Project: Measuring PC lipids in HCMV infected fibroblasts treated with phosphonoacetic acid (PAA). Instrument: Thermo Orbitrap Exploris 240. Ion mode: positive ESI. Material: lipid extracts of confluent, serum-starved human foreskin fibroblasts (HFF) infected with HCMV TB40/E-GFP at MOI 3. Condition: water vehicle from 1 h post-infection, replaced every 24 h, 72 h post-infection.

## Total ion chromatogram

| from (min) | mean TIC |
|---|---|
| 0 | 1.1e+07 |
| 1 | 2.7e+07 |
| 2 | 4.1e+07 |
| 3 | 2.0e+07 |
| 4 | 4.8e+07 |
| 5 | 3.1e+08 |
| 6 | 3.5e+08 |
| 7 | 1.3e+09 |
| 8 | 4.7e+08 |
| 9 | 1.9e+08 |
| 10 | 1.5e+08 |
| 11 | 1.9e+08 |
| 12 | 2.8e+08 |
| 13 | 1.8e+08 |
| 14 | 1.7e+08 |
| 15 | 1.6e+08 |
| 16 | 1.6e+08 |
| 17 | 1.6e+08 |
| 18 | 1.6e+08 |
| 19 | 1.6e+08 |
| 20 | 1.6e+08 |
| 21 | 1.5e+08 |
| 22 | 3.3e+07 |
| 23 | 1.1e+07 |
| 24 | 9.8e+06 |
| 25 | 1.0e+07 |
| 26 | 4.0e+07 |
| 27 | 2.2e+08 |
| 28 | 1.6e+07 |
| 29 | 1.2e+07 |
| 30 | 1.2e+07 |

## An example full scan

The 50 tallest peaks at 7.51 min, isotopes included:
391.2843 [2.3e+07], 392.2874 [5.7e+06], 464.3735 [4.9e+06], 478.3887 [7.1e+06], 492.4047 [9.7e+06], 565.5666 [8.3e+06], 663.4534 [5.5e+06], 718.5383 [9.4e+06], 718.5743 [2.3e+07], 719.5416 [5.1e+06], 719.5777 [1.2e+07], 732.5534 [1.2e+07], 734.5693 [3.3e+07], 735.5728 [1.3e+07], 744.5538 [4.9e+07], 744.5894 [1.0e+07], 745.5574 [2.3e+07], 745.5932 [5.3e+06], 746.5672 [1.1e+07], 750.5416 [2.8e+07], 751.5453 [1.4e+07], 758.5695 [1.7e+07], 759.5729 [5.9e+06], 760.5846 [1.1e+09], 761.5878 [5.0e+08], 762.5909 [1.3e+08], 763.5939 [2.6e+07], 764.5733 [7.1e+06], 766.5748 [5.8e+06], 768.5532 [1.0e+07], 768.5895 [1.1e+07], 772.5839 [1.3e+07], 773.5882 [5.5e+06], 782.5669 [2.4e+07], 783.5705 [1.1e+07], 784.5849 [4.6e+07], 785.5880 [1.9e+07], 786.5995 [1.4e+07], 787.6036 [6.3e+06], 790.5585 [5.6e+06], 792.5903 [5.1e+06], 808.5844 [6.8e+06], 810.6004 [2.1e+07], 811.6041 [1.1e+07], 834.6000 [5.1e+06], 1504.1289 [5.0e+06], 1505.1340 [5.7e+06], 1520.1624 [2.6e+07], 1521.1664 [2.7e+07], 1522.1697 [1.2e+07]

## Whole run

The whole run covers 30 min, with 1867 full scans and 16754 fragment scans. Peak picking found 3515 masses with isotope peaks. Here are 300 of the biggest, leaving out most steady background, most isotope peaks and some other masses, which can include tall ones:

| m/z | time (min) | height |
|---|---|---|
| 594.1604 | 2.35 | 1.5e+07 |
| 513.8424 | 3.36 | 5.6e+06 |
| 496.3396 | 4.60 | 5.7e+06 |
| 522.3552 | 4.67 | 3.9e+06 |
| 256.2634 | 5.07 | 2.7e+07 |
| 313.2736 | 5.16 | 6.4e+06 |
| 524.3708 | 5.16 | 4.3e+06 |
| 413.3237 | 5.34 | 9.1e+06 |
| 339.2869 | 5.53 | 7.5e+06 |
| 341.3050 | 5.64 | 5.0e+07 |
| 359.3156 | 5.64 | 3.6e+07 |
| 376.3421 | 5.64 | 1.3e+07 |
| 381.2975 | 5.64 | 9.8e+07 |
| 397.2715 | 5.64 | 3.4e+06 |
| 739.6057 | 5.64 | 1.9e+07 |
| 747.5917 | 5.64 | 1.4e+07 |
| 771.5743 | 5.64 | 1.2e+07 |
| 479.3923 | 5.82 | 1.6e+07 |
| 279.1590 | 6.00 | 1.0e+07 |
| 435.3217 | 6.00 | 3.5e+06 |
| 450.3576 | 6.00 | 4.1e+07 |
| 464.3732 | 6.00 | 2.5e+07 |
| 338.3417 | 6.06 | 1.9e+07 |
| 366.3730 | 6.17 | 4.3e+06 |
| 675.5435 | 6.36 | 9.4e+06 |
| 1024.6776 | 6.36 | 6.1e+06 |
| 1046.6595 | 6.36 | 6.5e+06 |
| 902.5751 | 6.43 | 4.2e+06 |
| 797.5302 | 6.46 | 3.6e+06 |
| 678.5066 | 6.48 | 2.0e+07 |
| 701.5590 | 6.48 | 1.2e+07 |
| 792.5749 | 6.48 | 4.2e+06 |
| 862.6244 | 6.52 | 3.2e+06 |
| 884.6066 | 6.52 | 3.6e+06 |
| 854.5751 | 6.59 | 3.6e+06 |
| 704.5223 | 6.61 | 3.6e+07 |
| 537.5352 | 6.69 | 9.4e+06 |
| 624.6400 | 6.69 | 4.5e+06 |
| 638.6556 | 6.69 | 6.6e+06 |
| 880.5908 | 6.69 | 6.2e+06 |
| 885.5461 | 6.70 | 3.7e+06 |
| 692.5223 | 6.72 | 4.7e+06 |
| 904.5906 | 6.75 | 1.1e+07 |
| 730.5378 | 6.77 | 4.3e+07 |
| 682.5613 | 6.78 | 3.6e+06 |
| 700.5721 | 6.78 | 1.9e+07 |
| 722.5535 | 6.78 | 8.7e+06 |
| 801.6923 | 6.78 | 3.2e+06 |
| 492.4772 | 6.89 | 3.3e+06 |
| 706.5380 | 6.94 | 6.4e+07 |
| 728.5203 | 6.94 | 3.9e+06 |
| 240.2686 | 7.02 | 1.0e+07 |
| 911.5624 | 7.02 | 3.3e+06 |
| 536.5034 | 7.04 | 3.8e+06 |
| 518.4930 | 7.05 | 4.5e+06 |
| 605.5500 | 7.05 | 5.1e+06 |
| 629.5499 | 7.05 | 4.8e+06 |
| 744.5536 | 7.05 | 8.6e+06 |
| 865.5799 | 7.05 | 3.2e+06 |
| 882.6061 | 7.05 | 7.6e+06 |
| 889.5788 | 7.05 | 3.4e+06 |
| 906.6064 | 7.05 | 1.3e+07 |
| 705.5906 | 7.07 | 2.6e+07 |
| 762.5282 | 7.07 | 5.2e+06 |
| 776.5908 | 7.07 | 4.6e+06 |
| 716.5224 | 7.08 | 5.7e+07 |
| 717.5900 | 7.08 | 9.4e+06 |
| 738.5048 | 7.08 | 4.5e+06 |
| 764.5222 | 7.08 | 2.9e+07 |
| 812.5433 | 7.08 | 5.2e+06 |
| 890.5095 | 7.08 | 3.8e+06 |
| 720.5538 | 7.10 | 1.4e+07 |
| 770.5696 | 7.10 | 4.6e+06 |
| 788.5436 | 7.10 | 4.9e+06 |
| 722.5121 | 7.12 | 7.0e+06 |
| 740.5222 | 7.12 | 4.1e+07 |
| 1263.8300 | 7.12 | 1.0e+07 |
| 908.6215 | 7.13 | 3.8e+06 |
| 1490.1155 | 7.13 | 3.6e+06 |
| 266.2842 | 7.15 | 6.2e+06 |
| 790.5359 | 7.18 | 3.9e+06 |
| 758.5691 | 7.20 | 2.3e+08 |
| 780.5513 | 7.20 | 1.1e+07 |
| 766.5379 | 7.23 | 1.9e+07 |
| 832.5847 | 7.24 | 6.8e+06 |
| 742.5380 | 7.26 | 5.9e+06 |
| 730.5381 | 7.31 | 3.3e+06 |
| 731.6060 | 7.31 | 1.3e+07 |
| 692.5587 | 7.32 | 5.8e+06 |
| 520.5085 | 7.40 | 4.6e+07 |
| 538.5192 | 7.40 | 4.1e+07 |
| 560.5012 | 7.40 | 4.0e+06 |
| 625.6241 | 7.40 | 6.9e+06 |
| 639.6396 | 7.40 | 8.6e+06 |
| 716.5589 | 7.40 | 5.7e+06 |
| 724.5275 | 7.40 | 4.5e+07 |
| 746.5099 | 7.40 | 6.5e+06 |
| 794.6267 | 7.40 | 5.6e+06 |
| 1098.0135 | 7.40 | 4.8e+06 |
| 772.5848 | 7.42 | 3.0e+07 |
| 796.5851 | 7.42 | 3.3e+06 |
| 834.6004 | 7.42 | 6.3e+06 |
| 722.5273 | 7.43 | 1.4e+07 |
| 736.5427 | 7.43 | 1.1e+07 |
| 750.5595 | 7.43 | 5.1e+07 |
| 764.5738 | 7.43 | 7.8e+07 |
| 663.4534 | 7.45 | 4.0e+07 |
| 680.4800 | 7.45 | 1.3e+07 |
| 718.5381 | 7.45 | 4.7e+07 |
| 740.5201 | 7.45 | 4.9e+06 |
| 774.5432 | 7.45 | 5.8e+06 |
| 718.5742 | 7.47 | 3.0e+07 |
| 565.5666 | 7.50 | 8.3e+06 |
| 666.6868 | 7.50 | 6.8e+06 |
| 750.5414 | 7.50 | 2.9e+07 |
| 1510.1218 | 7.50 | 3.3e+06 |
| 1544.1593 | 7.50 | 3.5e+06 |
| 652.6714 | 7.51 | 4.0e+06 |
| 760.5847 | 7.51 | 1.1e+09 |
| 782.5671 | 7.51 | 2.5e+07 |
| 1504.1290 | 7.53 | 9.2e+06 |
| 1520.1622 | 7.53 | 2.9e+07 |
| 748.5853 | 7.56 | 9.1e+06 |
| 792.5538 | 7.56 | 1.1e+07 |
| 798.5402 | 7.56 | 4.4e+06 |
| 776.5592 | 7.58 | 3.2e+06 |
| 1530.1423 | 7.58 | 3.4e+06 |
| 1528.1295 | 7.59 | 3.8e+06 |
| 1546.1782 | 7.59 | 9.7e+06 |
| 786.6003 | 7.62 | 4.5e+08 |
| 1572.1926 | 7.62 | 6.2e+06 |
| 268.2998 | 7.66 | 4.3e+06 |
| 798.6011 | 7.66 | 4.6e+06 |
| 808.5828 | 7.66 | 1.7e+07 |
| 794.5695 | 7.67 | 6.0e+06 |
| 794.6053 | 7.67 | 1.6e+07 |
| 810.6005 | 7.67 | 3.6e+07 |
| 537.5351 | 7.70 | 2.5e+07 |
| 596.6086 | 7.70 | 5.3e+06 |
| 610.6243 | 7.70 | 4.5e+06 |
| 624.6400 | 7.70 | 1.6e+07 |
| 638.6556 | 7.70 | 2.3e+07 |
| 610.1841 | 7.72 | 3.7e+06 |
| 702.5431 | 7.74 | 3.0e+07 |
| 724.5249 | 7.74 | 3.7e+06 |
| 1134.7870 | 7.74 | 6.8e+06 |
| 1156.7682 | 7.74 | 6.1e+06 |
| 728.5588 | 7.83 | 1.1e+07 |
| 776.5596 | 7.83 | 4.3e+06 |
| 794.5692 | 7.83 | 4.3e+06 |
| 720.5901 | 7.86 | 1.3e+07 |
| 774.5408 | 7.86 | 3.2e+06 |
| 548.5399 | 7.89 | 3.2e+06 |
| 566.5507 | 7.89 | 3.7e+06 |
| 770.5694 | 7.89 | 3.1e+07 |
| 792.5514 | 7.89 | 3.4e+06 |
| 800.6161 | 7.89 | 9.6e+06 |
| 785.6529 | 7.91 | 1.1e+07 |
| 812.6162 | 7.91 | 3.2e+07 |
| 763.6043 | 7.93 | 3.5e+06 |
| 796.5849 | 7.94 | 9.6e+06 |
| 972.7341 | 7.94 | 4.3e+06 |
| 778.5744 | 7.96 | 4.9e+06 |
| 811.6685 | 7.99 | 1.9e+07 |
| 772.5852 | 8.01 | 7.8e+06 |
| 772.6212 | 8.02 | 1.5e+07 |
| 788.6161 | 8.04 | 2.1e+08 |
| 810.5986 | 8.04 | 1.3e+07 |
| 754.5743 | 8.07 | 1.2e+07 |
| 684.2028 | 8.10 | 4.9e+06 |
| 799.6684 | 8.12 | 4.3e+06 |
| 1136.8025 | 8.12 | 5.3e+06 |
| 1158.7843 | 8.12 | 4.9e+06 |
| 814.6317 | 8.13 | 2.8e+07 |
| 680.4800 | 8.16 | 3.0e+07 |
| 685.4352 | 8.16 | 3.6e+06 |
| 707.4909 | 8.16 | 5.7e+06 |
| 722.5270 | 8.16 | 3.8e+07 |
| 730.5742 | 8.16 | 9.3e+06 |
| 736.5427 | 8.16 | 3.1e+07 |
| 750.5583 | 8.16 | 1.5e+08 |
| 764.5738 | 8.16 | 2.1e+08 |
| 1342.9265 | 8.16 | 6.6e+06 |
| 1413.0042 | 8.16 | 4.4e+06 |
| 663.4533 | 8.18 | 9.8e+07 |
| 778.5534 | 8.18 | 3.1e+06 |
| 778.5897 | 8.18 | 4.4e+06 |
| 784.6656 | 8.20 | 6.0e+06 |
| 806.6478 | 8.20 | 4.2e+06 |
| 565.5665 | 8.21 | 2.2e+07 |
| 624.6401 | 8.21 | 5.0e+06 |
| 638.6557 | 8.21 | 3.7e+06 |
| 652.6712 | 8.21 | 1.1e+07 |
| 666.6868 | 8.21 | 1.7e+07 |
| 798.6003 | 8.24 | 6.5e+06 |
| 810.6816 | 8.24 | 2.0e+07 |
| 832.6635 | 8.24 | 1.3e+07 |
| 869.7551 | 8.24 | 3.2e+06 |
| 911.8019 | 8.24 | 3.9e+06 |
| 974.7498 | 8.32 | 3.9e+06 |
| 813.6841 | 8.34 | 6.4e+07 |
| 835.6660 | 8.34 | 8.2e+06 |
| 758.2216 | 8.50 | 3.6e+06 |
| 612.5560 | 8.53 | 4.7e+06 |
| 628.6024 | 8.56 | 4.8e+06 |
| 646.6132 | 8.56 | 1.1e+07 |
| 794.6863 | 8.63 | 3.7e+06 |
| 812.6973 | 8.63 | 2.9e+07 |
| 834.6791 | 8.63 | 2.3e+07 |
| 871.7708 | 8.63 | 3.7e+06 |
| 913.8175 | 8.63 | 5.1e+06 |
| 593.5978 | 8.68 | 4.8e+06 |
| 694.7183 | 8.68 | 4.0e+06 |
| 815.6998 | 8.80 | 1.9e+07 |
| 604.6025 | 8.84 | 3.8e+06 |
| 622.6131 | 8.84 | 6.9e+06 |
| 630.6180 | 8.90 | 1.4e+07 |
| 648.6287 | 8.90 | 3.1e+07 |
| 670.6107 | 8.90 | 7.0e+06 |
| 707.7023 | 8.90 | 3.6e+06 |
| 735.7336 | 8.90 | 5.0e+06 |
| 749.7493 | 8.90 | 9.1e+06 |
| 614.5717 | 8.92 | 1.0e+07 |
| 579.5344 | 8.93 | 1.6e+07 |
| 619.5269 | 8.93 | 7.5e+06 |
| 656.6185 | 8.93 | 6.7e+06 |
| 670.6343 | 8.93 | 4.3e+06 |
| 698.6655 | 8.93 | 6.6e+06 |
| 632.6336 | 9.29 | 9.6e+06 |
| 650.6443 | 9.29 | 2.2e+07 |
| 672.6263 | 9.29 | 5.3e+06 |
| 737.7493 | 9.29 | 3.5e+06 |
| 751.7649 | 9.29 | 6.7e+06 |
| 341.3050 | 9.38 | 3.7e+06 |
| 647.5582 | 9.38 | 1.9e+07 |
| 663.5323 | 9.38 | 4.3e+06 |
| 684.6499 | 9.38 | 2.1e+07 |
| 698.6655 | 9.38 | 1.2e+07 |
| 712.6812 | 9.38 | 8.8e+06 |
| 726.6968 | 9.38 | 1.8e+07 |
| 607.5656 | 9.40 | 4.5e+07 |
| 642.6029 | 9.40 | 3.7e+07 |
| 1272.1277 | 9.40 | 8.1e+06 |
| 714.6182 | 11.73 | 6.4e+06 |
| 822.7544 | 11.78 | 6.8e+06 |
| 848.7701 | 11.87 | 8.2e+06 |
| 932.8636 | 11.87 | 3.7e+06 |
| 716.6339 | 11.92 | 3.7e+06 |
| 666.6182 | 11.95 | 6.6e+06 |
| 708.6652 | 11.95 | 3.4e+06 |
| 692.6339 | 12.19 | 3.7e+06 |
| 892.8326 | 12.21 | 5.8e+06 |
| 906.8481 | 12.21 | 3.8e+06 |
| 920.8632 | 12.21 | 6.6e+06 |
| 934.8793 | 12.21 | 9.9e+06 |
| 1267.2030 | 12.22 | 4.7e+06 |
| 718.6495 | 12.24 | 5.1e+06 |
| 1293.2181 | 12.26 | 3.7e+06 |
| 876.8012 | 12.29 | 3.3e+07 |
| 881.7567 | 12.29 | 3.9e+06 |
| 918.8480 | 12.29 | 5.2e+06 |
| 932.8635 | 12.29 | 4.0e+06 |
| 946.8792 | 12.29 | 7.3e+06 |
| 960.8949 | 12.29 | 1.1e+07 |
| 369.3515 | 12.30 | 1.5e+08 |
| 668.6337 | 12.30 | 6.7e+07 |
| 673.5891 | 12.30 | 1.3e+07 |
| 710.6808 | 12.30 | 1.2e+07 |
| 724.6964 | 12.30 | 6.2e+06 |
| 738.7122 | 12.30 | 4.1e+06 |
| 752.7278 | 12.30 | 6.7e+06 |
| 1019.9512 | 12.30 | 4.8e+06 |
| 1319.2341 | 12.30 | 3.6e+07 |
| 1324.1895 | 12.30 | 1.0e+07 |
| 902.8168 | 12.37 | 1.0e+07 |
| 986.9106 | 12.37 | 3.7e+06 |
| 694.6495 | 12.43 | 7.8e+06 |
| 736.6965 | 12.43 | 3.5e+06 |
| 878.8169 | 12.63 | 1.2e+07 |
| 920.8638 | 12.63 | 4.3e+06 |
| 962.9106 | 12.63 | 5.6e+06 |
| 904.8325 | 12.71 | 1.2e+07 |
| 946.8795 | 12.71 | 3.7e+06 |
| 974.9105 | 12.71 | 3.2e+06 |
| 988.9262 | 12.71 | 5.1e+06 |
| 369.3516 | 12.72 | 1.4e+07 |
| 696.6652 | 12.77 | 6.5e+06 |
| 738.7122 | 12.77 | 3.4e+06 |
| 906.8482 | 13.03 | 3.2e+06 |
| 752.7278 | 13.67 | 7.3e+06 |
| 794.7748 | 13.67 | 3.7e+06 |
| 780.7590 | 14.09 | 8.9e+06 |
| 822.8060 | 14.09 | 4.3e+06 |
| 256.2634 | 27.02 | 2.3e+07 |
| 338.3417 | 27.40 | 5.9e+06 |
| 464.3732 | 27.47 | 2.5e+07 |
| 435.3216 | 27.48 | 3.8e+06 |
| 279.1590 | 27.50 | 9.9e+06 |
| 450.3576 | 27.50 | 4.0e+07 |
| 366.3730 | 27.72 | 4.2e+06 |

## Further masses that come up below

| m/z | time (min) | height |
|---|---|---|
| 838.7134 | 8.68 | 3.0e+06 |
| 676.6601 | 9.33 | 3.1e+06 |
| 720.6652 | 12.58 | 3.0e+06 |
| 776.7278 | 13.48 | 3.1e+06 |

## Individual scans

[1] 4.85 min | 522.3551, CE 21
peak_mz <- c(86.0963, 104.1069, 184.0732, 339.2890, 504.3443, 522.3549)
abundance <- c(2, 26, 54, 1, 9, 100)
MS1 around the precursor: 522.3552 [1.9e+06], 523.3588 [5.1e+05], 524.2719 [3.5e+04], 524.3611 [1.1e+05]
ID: Lipid: LPC 18:1 (C26H52NO7P, [M+H]+). Double-bond position and branching are not determined.
Annotated peaks:
104.1069 C5H14NO+
184.0732 C5H15NO4P+
504.3443 C26H51NO6P+ (loss of H2O)
522.3549 C26H53NO7P+ precursor

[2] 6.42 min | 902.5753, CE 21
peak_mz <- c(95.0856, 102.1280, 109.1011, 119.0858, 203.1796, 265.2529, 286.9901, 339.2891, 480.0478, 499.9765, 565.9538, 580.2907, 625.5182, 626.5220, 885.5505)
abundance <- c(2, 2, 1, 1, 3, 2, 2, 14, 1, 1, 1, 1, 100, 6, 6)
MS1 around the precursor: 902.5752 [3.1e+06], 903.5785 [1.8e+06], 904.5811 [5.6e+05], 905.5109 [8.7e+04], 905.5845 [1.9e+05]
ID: phosphatidylinositol; PI 38:5; C47H81O13P; [M+NH4]+.
Annotated peaks:
339.2891 C21H39O3+
885.5505 C47H82O13P+ (loss of NH3)

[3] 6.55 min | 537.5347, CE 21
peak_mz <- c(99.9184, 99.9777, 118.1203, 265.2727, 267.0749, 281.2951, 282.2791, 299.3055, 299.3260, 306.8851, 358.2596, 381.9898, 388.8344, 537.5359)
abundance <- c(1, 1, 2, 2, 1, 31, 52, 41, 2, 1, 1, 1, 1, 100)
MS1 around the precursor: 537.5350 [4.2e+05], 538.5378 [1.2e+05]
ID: [M+H]+ of C34H68N2O2; probably N-[2-(hexadecanoylamino)ethyl]hexadecanamide, CCCCCCCCCCCCCCCC(=O)NCCNC(=O)CCCCCCCCCCCCCCC or a near isomer. (p = 0.71). Likely class: Fatty Acyls.
Annotated peaks:
281.2951 C18H37N2+
282.2791 C18H36NO+
299.3055 C18H39N2O+
537.5359 C34H69N2O2+ precursor

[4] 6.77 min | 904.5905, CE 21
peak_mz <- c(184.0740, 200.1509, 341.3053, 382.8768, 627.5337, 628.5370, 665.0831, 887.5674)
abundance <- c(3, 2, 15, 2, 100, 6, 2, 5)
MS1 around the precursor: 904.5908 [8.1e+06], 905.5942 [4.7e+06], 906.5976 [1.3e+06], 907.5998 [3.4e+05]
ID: PI 38:4, C47H83O13P, [M+NH4]+; phosphatidylinositol by its class-specific fragments. Only the total of carbons and double bonds is known.
Annotated peaks:
341.3053 C21H41O3+
627.5337 C41H71O4+

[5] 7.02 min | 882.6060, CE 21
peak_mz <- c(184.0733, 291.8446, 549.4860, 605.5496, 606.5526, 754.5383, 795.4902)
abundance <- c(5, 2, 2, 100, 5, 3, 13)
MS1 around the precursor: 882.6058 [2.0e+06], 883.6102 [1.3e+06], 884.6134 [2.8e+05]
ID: [M+NH4]+ of PI 36:1, C45H85O13P (rule-based lipid annotation).
Annotated peaks:
605.5496 C39H73O4+

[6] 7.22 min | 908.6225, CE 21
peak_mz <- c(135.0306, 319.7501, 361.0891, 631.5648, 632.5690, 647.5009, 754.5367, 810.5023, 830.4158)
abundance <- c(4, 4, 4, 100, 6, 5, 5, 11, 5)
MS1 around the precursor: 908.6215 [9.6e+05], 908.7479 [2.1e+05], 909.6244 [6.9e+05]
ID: [M+NH4]+ of PI 38:2, C47H87O13P (rule-based lipid annotation). Sum composition; the individual chains are not resolved.
Annotated peaks:
361.0891 C11H22O11P+
631.5648 C41H75O4+
647.5009 C36H72O7P+

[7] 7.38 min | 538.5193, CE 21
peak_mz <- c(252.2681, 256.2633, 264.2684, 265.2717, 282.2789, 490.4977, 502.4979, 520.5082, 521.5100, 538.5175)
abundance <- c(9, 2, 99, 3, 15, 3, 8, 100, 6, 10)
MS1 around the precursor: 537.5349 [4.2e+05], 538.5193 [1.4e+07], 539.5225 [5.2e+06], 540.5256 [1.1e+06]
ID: ceramide; Cer 18:1;O2/16:0; C34H67NO3; [M+H]+.
Annotated peaks:
252.2681 C17H34N+
264.2684 C18H34N+
282.2789 C18H36NO+
502.4979 C34H64NO+ (loss of 2 H2O)
520.5082 C34H66NO2+ (loss of H2O)
538.5175 C34H68NO3+ precursor

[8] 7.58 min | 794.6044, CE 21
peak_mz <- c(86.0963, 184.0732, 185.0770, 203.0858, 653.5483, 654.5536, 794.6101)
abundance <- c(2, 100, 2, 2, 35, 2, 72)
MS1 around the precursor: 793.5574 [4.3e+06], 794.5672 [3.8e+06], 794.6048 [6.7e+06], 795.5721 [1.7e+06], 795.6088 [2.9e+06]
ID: Lipid: PC O-38:5 (C46H84NO7P, [M+H]+).
Annotated peaks:
184.0732 C5H15NO4P+
794.6101 C46H85NO7P+ precursor

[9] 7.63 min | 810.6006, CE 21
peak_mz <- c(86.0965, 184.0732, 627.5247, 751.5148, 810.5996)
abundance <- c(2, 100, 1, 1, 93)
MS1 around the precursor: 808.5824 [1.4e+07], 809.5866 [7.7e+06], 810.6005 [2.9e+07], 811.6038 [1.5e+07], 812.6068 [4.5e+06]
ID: Lipid PC 38:4 (C46H84NO8P, [M+H]+); chains and positions are not fixed. (p = 0.99).
Annotated peaks:
184.0732 C5H15NO4P+
810.5996 C46H85NO8P+ precursor

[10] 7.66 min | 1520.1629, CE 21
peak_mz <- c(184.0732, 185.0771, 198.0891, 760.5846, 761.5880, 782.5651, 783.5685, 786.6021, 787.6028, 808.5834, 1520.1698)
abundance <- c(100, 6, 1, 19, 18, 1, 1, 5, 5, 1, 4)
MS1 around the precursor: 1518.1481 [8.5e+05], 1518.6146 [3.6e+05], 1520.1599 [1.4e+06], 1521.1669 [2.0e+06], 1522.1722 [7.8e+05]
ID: Probably PC 34:1, C42H82NO8P, as [2M+H]+. Another ion of the same compound would help confirm this. (p = 0.76).
Annotated peaks:
184.0732 C5H15NO4P+
1520.1698 C84H165N2O16P2+ precursor

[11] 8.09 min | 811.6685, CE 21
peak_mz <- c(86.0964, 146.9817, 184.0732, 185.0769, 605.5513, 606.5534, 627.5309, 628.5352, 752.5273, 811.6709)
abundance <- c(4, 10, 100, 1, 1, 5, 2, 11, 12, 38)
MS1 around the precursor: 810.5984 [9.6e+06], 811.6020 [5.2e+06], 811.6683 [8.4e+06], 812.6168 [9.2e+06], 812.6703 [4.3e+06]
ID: Lipid SM 42:3;O2 (C47H91N2O6P, [M+H]+); chains and positions are not fixed. (p = 0.99).
Annotated peaks:
184.0732 C5H15NO4P+
811.6709 C47H92N2O6P+ precursor

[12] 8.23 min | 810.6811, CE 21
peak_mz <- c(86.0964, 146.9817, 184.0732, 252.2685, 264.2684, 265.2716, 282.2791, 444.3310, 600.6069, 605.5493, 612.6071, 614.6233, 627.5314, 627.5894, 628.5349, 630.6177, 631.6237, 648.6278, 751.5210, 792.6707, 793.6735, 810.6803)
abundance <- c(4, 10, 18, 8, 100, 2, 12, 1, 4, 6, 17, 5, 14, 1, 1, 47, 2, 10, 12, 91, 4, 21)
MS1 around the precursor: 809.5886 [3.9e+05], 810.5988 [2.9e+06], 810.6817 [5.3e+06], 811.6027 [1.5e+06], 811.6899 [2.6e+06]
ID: Lipid: HexCer 18:1;O2/24:1 (C48H91NO8, [M+H]+). Double-bond positions are not determined.
Annotated peaks:
252.2685 C17H34N+
264.2684 C18H34N+
282.2791 C18H36NO+
600.6069 C41H78NO+
605.5493 C39H73O4+
612.6071 C42H78NO+
614.6233 C42H80NO+
630.6177 C42H80NO2+
648.6278 C42H82NO3+
792.6707 C48H90NO7+ (loss of H2O)
810.6803 C48H92NO8+ precursor

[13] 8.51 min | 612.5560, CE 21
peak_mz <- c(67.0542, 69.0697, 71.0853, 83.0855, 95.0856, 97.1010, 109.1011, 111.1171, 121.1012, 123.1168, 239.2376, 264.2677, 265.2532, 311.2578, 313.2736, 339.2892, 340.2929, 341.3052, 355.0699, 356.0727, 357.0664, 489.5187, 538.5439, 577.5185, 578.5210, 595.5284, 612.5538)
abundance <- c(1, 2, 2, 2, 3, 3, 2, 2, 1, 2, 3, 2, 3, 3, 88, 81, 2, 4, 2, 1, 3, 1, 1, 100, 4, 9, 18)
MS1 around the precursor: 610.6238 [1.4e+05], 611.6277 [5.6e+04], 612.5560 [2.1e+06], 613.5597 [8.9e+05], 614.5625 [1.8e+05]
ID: DG 16:0_18:1, C37H70O5, [M+NH4]+; diacylglycerol by its class-specific fragments. Double-bond positions are not determined.
Annotated peaks:
313.2736 C19H37O3+
339.2892 C21H39O3+
577.5185 C37H69O4+ (loss of H2O + NH3)
595.5284 C37H71O5+ (loss of NH3)
612.5538 C37H74NO5+ precursor

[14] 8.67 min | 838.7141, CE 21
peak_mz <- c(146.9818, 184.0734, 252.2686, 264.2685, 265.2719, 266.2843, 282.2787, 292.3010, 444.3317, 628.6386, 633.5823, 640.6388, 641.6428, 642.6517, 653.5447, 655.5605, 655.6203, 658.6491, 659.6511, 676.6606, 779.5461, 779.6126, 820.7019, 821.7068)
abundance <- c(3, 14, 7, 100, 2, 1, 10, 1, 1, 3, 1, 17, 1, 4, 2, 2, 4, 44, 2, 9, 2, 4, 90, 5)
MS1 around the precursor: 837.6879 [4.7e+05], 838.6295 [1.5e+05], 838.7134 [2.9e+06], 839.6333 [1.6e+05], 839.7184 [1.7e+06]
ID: Lipid: HexCer 18:1;O2/26:1 (C50H95NO8, [M+H]+). Double-bond positions are not determined.
Annotated peaks:
252.2686 C17H34N+
264.2685 C18H34N+
282.2787 C18H36NO+
640.6388 C44H82NO+
658.6491 C44H84NO2+
676.6606 C44H86NO3+
820.7019 C50H94NO7+ (loss of H2O)

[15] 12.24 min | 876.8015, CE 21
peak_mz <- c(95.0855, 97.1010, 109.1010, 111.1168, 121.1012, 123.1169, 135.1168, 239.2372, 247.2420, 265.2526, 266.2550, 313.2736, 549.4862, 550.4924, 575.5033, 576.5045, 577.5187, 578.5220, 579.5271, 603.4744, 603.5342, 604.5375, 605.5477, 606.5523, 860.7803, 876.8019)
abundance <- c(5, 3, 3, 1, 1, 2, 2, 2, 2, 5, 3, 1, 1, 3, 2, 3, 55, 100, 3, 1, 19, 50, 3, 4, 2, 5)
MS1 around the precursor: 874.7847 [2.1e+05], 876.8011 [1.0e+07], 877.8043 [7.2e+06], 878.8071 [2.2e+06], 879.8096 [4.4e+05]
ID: triacylglycerol; TG 52:2; C55H102O6; [M+NH4]+.
Annotated peaks:
95.0855 C7H11+
265.2526 C18H33O+
577.5187 C37H69O4+
603.5342 C39H71O4+
876.8019 C55H106NO6+ precursor

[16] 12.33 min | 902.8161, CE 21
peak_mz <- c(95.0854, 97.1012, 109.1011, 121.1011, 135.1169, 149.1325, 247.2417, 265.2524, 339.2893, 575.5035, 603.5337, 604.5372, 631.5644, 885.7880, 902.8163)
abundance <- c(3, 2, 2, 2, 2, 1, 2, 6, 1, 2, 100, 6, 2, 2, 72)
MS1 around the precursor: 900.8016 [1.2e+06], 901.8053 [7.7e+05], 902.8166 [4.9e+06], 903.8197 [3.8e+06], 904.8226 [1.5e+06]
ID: Level 3: TG 54:3 | C57H104O6 | [M+NH4]+. Only the total of carbons and double bonds is known.
Annotated peaks:
265.2524 C18H33O+
603.5337 C39H71O4+
902.8163 C57H108NO6+ precursor

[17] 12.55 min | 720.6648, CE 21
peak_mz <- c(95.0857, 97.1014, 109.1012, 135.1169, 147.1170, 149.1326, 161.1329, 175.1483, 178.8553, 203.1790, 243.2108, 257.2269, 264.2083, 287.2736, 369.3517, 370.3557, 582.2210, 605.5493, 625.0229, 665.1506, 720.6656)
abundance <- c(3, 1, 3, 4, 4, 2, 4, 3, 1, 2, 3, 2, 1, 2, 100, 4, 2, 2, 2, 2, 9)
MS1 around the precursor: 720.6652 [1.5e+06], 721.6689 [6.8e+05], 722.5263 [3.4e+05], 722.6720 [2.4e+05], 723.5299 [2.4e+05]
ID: Level 3: CE 22:3 | C49H82O2 | [M+NH4]+. The chain is known only by its carbons and double bonds.
Annotated peaks:
147.1170 C11H15+
161.1329 C12H17+
369.3517 C27H45+
720.6656 C49H86NO2+ precursor

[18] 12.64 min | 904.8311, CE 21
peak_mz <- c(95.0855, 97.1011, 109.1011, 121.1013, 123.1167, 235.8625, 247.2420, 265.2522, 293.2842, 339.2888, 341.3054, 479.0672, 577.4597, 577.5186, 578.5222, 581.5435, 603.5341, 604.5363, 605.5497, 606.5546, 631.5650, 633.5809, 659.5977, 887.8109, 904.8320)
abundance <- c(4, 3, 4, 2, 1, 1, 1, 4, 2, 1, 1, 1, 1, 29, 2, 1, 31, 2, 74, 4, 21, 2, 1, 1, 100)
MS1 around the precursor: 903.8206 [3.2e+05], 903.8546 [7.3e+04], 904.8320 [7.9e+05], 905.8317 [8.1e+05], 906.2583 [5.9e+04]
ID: Lipid: TG 54:2 (C57H106O6, [M+NH4]+). Only the total of carbons and double bonds is known.
Annotated peaks:
95.0855 C7H11+
109.1011 C8H13+
265.2522 C18H33O+
577.5186 C37H69O4+
603.5341 C39H71O4+
605.5497 C39H73O4+
631.5650 C41H75O4+
904.8320 C57H110NO6+ precursor

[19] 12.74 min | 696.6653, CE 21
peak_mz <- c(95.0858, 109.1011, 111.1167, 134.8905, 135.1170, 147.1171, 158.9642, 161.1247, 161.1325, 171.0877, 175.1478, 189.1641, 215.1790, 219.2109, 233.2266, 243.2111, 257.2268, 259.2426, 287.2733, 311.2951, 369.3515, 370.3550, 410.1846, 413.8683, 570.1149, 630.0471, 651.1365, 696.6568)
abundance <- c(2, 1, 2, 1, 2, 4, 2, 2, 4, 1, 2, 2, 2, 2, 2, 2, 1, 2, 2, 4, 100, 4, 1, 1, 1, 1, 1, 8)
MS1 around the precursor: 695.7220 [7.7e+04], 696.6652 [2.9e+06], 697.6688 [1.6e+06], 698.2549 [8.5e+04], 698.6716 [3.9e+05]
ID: Lipid: CE 20:1 (C47H82O2, [M+NH4]+). Double-bond position and branching are not determined.
Annotated peaks:
161.1325 C12H17+
369.3515 C27H45+
696.6568 C47H86NO2+ precursor

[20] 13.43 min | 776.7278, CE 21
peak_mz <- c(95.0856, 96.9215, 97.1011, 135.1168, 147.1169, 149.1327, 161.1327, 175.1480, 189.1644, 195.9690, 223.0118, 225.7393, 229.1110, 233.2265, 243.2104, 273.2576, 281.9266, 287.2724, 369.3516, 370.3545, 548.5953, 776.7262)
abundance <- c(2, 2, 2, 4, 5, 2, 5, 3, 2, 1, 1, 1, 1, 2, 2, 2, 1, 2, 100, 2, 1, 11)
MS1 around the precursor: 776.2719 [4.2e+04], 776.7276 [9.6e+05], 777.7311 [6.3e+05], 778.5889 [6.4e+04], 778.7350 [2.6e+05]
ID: A weak lead: CE 26:3, C53H90O2, [M+NH4]+. (p = 0.60).
Annotated peaks:
147.1169 C11H15+
161.1327 C12H17+
369.3516 C27H45+
776.7262 C53H94NO2+ precursor

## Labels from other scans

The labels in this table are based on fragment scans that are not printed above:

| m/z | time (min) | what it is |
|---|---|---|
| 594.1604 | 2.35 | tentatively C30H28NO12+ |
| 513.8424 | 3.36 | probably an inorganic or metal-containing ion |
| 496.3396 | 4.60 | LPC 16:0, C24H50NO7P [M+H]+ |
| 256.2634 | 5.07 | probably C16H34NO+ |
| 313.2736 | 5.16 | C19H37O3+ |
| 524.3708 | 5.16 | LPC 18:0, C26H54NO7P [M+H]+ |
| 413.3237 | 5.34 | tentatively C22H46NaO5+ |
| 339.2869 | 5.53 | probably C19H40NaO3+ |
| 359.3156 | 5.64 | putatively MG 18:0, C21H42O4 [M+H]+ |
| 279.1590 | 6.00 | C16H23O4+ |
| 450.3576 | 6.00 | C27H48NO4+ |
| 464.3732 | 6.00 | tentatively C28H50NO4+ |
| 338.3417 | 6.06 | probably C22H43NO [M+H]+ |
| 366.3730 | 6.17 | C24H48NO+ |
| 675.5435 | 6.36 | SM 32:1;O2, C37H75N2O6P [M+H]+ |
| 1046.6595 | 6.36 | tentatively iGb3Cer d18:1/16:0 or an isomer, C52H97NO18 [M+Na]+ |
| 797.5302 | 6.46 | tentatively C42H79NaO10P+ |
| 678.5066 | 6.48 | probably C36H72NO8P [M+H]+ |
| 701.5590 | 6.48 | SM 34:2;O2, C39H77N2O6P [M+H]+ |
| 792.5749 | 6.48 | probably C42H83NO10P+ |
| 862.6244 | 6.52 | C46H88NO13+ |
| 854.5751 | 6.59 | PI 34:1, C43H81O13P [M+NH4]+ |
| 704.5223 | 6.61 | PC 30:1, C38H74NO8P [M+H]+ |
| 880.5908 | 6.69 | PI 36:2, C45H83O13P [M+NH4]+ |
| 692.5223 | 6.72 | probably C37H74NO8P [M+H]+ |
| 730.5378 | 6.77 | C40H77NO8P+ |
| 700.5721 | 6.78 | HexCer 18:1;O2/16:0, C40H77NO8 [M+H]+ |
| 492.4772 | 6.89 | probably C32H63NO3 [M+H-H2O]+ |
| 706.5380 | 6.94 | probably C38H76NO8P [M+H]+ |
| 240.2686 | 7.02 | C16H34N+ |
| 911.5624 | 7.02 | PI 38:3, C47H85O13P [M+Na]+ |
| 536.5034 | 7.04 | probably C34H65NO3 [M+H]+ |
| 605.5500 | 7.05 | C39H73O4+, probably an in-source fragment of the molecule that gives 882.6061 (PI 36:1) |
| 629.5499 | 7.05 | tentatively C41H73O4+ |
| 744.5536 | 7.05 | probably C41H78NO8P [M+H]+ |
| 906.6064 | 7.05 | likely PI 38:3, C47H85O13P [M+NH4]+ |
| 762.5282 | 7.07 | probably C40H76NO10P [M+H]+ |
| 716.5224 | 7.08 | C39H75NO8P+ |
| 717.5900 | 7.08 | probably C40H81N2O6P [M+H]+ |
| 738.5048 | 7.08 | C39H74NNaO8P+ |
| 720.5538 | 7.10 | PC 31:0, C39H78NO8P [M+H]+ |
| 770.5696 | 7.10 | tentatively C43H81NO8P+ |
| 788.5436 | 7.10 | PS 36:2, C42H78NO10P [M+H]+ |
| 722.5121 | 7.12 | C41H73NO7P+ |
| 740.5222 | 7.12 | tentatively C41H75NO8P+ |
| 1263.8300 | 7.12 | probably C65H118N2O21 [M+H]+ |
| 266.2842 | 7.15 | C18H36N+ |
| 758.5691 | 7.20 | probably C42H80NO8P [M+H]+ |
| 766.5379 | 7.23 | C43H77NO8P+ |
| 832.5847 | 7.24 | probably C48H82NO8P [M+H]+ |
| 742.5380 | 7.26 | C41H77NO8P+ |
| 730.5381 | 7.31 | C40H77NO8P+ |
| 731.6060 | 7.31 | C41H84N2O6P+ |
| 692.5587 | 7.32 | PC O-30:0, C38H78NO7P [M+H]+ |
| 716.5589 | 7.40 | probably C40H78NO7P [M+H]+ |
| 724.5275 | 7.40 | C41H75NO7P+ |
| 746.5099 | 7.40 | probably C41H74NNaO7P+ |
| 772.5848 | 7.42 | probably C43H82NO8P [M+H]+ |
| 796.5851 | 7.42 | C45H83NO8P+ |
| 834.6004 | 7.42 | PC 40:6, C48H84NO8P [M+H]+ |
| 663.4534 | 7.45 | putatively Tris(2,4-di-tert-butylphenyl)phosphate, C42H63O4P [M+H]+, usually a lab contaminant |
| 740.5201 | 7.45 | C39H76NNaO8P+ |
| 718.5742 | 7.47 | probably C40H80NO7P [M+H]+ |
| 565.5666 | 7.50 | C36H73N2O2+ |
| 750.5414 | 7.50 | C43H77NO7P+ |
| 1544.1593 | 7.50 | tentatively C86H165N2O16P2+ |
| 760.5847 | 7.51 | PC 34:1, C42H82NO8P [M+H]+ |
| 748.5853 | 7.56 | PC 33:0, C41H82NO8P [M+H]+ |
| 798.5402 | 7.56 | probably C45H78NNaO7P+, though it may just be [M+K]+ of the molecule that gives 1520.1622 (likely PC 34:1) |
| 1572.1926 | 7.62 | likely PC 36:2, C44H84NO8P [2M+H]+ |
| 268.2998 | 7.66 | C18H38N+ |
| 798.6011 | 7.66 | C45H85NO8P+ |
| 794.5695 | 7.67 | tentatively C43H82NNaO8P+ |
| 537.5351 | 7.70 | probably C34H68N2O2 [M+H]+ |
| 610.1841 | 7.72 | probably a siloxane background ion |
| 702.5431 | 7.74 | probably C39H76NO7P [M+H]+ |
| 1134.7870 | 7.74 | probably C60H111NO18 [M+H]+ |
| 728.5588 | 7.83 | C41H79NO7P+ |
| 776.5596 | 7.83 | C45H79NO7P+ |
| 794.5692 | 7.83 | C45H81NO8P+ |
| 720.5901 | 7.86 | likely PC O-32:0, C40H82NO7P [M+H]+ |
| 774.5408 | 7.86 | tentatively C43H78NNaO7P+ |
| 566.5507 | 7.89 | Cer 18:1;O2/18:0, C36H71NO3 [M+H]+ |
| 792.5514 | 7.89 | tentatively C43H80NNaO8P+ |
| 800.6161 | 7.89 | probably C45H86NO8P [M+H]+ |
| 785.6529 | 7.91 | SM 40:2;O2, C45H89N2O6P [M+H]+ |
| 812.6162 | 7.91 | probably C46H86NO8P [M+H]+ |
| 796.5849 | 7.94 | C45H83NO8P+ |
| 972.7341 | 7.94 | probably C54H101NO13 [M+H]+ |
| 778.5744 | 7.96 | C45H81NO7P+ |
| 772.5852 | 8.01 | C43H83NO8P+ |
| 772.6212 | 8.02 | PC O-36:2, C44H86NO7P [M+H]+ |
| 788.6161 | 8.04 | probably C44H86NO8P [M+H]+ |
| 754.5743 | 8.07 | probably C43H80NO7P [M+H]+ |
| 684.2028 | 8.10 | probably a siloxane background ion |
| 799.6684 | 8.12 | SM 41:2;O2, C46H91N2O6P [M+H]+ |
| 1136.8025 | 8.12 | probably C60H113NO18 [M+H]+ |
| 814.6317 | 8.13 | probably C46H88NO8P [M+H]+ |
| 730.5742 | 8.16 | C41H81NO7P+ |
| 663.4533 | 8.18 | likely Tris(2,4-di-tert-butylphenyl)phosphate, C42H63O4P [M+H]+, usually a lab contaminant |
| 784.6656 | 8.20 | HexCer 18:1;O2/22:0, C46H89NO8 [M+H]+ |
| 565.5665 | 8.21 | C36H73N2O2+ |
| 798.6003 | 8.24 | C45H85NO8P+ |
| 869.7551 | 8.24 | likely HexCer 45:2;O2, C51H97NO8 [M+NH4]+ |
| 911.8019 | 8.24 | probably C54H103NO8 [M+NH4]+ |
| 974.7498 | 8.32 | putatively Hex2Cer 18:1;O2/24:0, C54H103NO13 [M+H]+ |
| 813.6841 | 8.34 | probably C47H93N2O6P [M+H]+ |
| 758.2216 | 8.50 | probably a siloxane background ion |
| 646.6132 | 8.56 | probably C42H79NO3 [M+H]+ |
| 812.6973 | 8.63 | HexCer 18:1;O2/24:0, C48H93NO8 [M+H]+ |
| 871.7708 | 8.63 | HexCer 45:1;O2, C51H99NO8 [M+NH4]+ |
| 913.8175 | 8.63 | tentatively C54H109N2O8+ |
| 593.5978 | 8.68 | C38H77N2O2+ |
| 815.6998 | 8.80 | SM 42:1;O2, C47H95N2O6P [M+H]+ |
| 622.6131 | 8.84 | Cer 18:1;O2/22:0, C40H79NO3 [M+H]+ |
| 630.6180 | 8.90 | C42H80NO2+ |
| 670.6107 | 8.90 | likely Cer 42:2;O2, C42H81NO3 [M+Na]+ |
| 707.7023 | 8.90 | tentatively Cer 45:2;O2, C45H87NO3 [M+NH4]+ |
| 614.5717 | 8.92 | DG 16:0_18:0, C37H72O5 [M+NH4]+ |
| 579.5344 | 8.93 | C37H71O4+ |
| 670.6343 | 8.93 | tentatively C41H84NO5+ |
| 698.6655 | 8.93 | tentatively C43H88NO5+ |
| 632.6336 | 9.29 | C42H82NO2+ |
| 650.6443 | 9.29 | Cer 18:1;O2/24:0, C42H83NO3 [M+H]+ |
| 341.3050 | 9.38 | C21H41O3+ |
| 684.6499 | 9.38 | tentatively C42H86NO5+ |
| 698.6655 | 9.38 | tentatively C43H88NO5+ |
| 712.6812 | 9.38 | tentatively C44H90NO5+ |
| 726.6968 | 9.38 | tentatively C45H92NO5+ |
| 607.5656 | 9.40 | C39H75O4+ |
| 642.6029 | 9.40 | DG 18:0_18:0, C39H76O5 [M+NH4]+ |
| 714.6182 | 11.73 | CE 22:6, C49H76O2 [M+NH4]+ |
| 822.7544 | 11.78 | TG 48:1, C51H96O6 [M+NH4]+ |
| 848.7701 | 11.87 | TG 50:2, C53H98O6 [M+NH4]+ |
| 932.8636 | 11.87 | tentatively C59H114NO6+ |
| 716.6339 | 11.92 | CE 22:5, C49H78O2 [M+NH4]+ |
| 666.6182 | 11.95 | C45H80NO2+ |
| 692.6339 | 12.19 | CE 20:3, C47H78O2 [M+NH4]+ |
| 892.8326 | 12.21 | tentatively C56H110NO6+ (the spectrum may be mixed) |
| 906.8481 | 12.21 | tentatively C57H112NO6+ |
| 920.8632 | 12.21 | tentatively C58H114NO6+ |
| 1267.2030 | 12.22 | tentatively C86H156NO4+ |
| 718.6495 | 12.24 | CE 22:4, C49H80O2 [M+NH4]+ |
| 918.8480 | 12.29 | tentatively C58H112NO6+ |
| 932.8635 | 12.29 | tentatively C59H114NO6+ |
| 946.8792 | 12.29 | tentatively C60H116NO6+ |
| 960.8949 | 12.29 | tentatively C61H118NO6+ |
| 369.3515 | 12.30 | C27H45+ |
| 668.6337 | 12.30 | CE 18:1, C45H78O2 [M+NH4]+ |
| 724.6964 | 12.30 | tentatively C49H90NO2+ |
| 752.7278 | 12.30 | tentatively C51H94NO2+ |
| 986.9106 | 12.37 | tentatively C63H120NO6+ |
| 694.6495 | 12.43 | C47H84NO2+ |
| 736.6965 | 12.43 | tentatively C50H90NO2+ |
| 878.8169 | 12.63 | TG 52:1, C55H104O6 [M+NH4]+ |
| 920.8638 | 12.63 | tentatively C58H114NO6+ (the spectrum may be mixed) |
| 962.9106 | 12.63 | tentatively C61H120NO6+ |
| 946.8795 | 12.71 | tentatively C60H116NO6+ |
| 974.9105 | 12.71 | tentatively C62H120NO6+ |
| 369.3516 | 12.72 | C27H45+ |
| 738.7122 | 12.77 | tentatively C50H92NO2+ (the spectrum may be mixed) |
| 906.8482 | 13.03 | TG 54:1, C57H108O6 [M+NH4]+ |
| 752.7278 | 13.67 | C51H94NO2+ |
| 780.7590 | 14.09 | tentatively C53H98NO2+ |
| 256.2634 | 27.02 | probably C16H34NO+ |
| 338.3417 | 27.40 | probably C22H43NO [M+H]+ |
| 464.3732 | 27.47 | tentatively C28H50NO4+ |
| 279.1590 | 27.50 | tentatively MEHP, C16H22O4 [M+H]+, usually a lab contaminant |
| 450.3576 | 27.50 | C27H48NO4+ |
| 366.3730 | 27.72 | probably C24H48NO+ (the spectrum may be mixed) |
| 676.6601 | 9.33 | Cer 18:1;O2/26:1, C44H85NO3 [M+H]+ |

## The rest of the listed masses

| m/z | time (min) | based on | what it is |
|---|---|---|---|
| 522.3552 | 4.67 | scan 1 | LPC 18:1, C26H52NO7P [M+H]+ |
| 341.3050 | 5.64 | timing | probably [M+H-H2O]+ of the molecule that gives 359.3156 (putatively MG 18:0) |
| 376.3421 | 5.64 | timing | probably [M+NH4]+ of the molecule that gives 359.3156 (putatively MG 18:0) |
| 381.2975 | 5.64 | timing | probably [M+Na]+ of the molecule that gives 359.3156 (putatively MG 18:0) |
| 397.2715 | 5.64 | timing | probably [M+K]+ of the molecule that gives 359.3156 (putatively MG 18:0) |
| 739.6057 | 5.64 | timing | probably [2M+Na]+ of the molecule that gives 359.3156 (putatively MG 18:0) |
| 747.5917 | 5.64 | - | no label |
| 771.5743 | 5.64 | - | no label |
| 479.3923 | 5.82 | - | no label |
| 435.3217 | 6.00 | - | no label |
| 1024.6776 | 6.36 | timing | probably [M+H]+ of the molecule that gives 1046.6595 (tentatively iGb3Cer d18:1/16:0 or an isomer) |
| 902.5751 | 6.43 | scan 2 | PI 38:5, C47H81O13P [M+NH4]+ |
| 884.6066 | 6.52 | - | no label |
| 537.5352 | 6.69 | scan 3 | likely N-[2-(hexadecanoylamino)ethyl]hexadecanamide or an isomer, C34H68N2O2 [M+H]+, usually a lab contaminant |
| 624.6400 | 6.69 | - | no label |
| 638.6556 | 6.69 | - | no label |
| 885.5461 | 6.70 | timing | probably [M+Na]+ of the molecule that gives 880.5908 (PI 36:2) |
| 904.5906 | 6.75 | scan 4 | PI 38:4, C47H83O13P [M+NH4]+ |
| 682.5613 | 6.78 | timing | probably [M+H-H2O]+ of the molecule that gives 700.5721 (HexCer 18:1;O2/16:0) |
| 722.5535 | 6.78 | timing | probably [M+Na]+ of the molecule that gives 700.5721 (HexCer 18:1;O2/16:0) |
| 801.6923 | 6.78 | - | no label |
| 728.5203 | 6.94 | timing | probably [M+Na]+ of the molecule that gives 706.5380 (C38H76NO8P) |
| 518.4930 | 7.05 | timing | probably [M+H-H2O]+ of the molecule that gives 536.5034 (C34H65NO3) |
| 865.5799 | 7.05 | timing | probably [M+H]+ of the molecule that gives 882.6061 (PI 36:1) |
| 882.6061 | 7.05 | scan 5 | PI 36:1, C45H85O13P [M+NH4]+ |
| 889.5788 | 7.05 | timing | probably [M+H]+ of the molecule that gives 906.6064 (likely PI 38:3) |
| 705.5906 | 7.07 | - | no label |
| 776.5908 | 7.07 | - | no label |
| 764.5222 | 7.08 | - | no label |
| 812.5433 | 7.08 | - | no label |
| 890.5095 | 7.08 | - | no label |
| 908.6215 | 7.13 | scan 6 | PI 38:2, C47H87O13P [M+NH4]+ |
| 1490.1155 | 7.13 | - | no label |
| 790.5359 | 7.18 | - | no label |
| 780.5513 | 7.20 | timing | probably [M+Na]+ of the molecule that gives 758.5691 (C42H80NO8P) |
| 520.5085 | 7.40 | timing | probably [M+H-H2O]+ of the molecule that gives 538.5192 (Cer 18:1;O2/16:0) |
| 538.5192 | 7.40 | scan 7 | Cer 18:1;O2/16:0, C34H67NO3 [M+H]+ |
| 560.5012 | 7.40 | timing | probably [M+Na]+ of the molecule that gives 538.5192 (Cer 18:1;O2/16:0) |
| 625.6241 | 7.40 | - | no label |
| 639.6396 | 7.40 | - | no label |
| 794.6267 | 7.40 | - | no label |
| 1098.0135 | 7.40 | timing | probably [2M+Na]+ of the molecule that gives 538.5192 (Cer 18:1;O2/16:0) |
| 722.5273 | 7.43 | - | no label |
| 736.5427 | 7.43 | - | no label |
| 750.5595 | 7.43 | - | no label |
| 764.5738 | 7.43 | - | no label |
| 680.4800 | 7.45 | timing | probably [M+NH4]+ of the molecule that gives 663.4534 (putatively Tris(2,4-di-tert-butylphenyl)phosphate), usually a lab contaminant |
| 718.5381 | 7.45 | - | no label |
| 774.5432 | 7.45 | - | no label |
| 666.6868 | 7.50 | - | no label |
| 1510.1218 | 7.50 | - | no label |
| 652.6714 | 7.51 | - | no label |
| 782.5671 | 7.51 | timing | probably [M+Na]+ of the molecule that gives 760.5847 (PC 34:1) |
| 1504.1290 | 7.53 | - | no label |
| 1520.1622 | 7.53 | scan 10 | likely PC 34:1, C42H82NO8P [2M+H]+ |
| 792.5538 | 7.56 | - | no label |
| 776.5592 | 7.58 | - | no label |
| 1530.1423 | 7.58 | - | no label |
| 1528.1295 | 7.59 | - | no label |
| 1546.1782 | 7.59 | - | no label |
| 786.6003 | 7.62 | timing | probably [M+H]+ of the molecule that gives 1572.1926 (likely PC 36:2) |
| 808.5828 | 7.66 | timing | probably [M+Na]+ of the molecule that gives 1572.1926 (likely PC 36:2) |
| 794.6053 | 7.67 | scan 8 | PC O-38:5, C46H84NO7P [M+H]+ |
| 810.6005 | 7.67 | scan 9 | PC 38:4, C46H84NO8P [M+H]+ |
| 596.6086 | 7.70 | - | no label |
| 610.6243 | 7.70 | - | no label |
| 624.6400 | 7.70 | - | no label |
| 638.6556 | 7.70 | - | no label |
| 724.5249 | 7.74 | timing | probably [M+Na]+ of the molecule that gives 702.5431 (C39H76NO7P) |
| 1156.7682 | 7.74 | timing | probably [M+Na]+ of the molecule that gives 1134.7870 (C60H111NO18) |
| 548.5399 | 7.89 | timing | probably [M+H-H2O]+ of the molecule that gives 566.5507 (Cer 18:1;O2/18:0) |
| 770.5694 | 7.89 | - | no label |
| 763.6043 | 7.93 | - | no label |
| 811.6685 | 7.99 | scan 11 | SM 42:3;O2, C47H91N2O6P [M+H]+ |
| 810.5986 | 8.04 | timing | probably [M+Na]+ of the molecule that gives 788.6161 (C44H86NO8P) |
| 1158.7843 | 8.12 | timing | probably [M+Na]+ of the molecule that gives 1136.8025 (C60H113NO18) |
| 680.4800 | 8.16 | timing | probably [M+NH4]+ of the molecule that gives 663.4533 (likely Tris(2,4-di-tert-butylphenyl)phosphate), usually a lab contaminant |
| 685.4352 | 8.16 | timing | probably [M+Na]+ of the molecule that gives 663.4533 (likely Tris(2,4-di-tert-butylphenyl)phosphate), usually a lab contaminant |
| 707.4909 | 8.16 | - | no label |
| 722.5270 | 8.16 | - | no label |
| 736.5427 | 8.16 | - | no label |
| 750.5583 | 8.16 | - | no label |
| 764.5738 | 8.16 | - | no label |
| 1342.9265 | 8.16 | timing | probably [2M+NH4]+ of the molecule that gives 663.4533 (likely Tris(2,4-di-tert-butylphenyl)phosphate), usually a lab contaminant |
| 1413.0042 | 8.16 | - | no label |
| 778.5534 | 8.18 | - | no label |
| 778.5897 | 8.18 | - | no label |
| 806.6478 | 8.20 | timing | probably [M+Na]+ of the molecule that gives 784.6656 (HexCer 18:1;O2/22:0) |
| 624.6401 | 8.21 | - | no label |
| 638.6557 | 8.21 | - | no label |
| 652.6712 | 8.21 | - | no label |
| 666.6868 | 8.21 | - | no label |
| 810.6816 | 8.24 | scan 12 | HexCer 18:1;O2/24:1, C48H91NO8 [M+H]+ |
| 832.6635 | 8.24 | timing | probably [M+Na]+ of the molecule that gives 810.6816 (HexCer 18:1;O2/24:1) |
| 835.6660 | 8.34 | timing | probably [M+Na]+ of the molecule that gives 813.6841 (C47H93N2O6P) |
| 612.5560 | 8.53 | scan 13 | DG 16:0_18:1, C37H70O5 [M+NH4]+ |
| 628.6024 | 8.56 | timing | probably [M+H-H2O]+ of the molecule that gives 646.6132 (C42H79NO3) |
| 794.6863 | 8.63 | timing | probably [M+H-H2O]+ of the molecule that gives 812.6973 (HexCer 18:1;O2/24:0) |
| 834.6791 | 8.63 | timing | probably [M+Na]+ of the molecule that gives 812.6973 (HexCer 18:1;O2/24:0) |
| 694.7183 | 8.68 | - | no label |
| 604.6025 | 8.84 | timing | probably [M+H-H2O]+ of the molecule that gives 622.6131 (Cer 18:1;O2/22:0) |
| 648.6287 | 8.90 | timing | probably [M+H]+ of the molecule that gives 670.6107 (likely Cer 42:2;O2) |
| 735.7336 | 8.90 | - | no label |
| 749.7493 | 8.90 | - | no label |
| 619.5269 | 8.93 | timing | probably [M+Na]+ of the molecule that gives 614.5717 (DG 16:0_18:0) |
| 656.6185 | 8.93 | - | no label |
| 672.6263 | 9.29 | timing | probably [M+Na]+ of the molecule that gives 650.6443 (Cer 18:1;O2/24:0) |
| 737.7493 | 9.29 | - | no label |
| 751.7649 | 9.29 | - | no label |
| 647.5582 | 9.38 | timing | probably [M+Na]+ of the molecule that gives 642.6029 (DG 18:0_18:0) |
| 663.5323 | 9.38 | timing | probably [M+K]+ of the molecule that gives 642.6029 (DG 18:0_18:0) |
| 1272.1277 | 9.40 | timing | probably [2M+Na]+ of the molecule that gives 642.6029 (DG 18:0_18:0) |
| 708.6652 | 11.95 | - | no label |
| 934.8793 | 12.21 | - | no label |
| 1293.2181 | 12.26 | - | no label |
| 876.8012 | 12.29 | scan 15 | TG 52:2, C55H102O6 [M+NH4]+ |
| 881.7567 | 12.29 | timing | probably [M+Na]+ of the molecule that gives 876.8012 (TG 52:2) |
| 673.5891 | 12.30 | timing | probably [M+Na]+ of the molecule that gives 668.6337 (CE 18:1) |
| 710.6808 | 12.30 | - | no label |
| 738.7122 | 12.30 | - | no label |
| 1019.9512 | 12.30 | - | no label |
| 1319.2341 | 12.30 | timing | probably [2M+NH4]+ of the molecule that gives 668.6337 (CE 18:1) |
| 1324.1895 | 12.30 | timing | probably [2M+Na]+ of the molecule that gives 668.6337 (CE 18:1) |
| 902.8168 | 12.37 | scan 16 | TG 54:3, C57H104O6 [M+NH4]+ |
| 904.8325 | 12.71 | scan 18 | TG 54:2, C57H106O6 [M+NH4]+ |
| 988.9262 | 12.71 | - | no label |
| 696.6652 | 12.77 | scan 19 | CE 20:1, C47H82O2 [M+NH4]+ |
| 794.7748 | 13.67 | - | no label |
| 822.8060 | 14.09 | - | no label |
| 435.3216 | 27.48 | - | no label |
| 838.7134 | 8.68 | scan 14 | HexCer 18:1;O2/26:1, C50H95NO8 [M+H]+ |
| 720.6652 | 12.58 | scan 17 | CE 22:3, C49H82O2 [M+NH4]+ |
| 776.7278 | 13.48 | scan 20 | tentatively CE 26:3, C53H90O2 [M+NH4]+ |

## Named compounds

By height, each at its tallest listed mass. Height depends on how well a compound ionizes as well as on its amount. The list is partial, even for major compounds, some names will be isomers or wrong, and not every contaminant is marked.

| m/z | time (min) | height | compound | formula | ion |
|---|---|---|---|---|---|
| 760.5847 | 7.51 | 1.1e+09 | PC 34:1 | C42H82NO8P | [M+H]+ |
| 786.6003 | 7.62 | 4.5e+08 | likely PC 36:2 | C44H84NO8P | probably [M+H]+ |
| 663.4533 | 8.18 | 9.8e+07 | likely Tris(2,4-di-tert-butylphenyl)phosphate, usually a lab contaminant | C42H63O4P | [M+H]+ |
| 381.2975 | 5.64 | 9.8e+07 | putatively MG 18:0 | C21H42O4 | probably [M+Na]+ |
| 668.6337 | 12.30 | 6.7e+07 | CE 18:1 | C45H78O2 | [M+NH4]+ |
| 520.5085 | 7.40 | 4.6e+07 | Cer 18:1;O2/16:0 | C34H67NO3 | probably [M+H-H2O]+ |
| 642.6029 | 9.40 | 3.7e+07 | DG 18:0_18:0 | C39H76O5 | [M+NH4]+ |
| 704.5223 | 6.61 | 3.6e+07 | PC 30:1 | C38H74NO8P | [M+H]+ |
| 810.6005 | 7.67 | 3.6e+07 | PC 38:4 | C46H84NO8P | [M+H]+ |
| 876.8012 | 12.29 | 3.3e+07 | TG 52:2 | C55H102O6 | [M+NH4]+ |
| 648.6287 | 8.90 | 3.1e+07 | likely Cer 42:2;O2 | C42H81NO3 | probably [M+H]+ |
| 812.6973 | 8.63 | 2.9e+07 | HexCer 18:1;O2/24:0 | C48H93NO8 | [M+H]+ |
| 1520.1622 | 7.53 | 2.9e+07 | likely PC 34:1 | C42H82NO8P | [2M+H]+ |
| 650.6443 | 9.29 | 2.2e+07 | Cer 18:1;O2/24:0 | C42H83NO3 | [M+H]+ |
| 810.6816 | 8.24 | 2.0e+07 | HexCer 18:1;O2/24:1 | C48H91NO8 | [M+H]+ |
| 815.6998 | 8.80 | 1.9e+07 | SM 42:1;O2 | C47H95N2O6P | [M+H]+ |
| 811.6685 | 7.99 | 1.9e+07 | SM 42:3;O2 | C47H91N2O6P | [M+H]+ |
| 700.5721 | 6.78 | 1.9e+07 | HexCer 18:1;O2/16:0 | C40H77NO8 | [M+H]+ |
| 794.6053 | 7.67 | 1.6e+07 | PC O-38:5 | C46H84NO7P | [M+H]+ |
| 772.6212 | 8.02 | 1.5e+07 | PC O-36:2 | C44H86NO7P | [M+H]+ |
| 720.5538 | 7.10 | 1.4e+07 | PC 31:0 | C39H78NO8P | [M+H]+ |
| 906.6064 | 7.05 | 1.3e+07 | likely PI 38:3 | C47H85O13P | [M+NH4]+ |
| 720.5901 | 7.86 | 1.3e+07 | likely PC O-32:0 | C40H82NO7P | [M+H]+ |
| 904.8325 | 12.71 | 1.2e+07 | TG 54:2 | C57H106O6 | [M+NH4]+ |
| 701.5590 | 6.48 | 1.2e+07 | SM 34:2;O2 | C39H77N2O6P | [M+H]+ |
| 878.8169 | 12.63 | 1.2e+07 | TG 52:1 | C55H104O6 | [M+NH4]+ |
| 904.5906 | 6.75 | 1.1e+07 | PI 38:4 | C47H83O13P | [M+NH4]+ |
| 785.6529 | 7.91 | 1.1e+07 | SM 40:2;O2 | C45H89N2O6P | [M+H]+ |
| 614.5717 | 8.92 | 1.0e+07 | DG 16:0_18:0 | C37H72O5 | [M+NH4]+ |
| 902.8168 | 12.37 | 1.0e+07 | TG 54:3 | C57H104O6 | [M+NH4]+ |
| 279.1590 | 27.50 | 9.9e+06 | tentatively MEHP, usually a lab contaminant | C16H22O4 | [M+H]+ |
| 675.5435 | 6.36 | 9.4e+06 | SM 32:1;O2 | C37H75N2O6P | [M+H]+ |
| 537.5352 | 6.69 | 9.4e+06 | likely N-[2-(hexadecanoylamino)ethyl]hexadecanamide or an isomer, usually a lab contaminant | C34H68N2O2 | [M+H]+ |
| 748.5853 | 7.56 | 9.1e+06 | PC 33:0 | C41H82NO8P | [M+H]+ |
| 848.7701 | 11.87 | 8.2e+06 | TG 50:2 | C53H98O6 | [M+NH4]+ |
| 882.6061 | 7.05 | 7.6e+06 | PI 36:1 | C45H85O13P | [M+NH4]+ |
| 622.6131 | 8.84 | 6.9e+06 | Cer 18:1;O2/22:0 | C40H79NO3 | [M+H]+ |
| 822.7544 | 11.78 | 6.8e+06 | TG 48:1 | C51H96O6 | [M+NH4]+ |
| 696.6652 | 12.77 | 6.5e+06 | CE 20:1 | C47H82O2 | [M+NH4]+ |
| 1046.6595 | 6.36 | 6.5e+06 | tentatively iGb3Cer d18:1/16:0 or an isomer | C52H97NO18 | [M+Na]+ |
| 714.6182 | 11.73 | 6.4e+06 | CE 22:6 | C49H76O2 | [M+NH4]+ |
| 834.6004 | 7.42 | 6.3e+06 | PC 40:6 | C48H84NO8P | [M+H]+ |
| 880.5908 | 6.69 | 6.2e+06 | PI 36:2 | C45H83O13P | [M+NH4]+ |
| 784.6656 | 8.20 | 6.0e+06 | HexCer 18:1;O2/22:0 | C46H89NO8 | [M+H]+ |
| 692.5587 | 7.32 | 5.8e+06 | PC O-30:0 | C38H78NO7P | [M+H]+ |
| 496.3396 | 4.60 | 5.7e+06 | LPC 16:0 | C24H50NO7P | [M+H]+ |
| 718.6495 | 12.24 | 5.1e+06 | CE 22:4 | C49H80O2 | [M+NH4]+ |
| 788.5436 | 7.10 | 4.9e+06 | PS 36:2 | C42H78NO10P | [M+H]+ |
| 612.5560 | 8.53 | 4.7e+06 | DG 16:0_18:1 | C37H70O5 | [M+NH4]+ |
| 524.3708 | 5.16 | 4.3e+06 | LPC 18:0 | C26H54NO7P | [M+H]+ |
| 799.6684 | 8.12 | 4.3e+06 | SM 41:2;O2 | C46H91N2O6P | [M+H]+ |
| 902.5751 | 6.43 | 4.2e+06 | PI 38:5 | C47H81O13P | [M+NH4]+ |
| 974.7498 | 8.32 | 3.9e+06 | putatively Hex2Cer 18:1;O2/24:0 | C54H103NO13 | [M+H]+ |
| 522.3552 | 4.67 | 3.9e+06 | LPC 18:1 | C26H52NO7P | [M+H]+ |
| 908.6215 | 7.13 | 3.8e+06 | PI 38:2 | C47H87O13P | [M+NH4]+ |
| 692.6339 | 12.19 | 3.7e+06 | CE 20:3 | C47H78O2 | [M+NH4]+ |
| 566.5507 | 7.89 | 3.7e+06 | Cer 18:1;O2/18:0 | C36H71NO3 | [M+H]+ |
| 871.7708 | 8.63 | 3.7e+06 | HexCer 45:1;O2 | C51H99NO8 | [M+NH4]+ |
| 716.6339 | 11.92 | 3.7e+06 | CE 22:5 | C49H78O2 | [M+NH4]+ |
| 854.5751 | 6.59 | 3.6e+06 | PI 34:1 | C43H81O13P | [M+NH4]+ |
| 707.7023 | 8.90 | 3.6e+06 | tentatively Cer 45:2;O2 | C45H87NO3 | [M+NH4]+ |
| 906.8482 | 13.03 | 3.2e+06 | TG 54:1 | C57H108O6 | [M+NH4]+ |
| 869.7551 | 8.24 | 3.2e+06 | likely HexCer 45:2;O2 | C51H97NO8 | [M+NH4]+ |
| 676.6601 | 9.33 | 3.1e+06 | Cer 18:1;O2/26:1 | C44H85NO3 | [M+H]+ |
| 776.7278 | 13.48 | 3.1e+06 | tentatively CE 26:3 | C53H90O2 | [M+NH4]+ |
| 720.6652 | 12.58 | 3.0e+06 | CE 22:3 | C49H82O2 | [M+NH4]+ |
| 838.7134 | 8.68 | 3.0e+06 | HexCer 18:1;O2/26:1 | C50H95NO8 | [M+H]+ |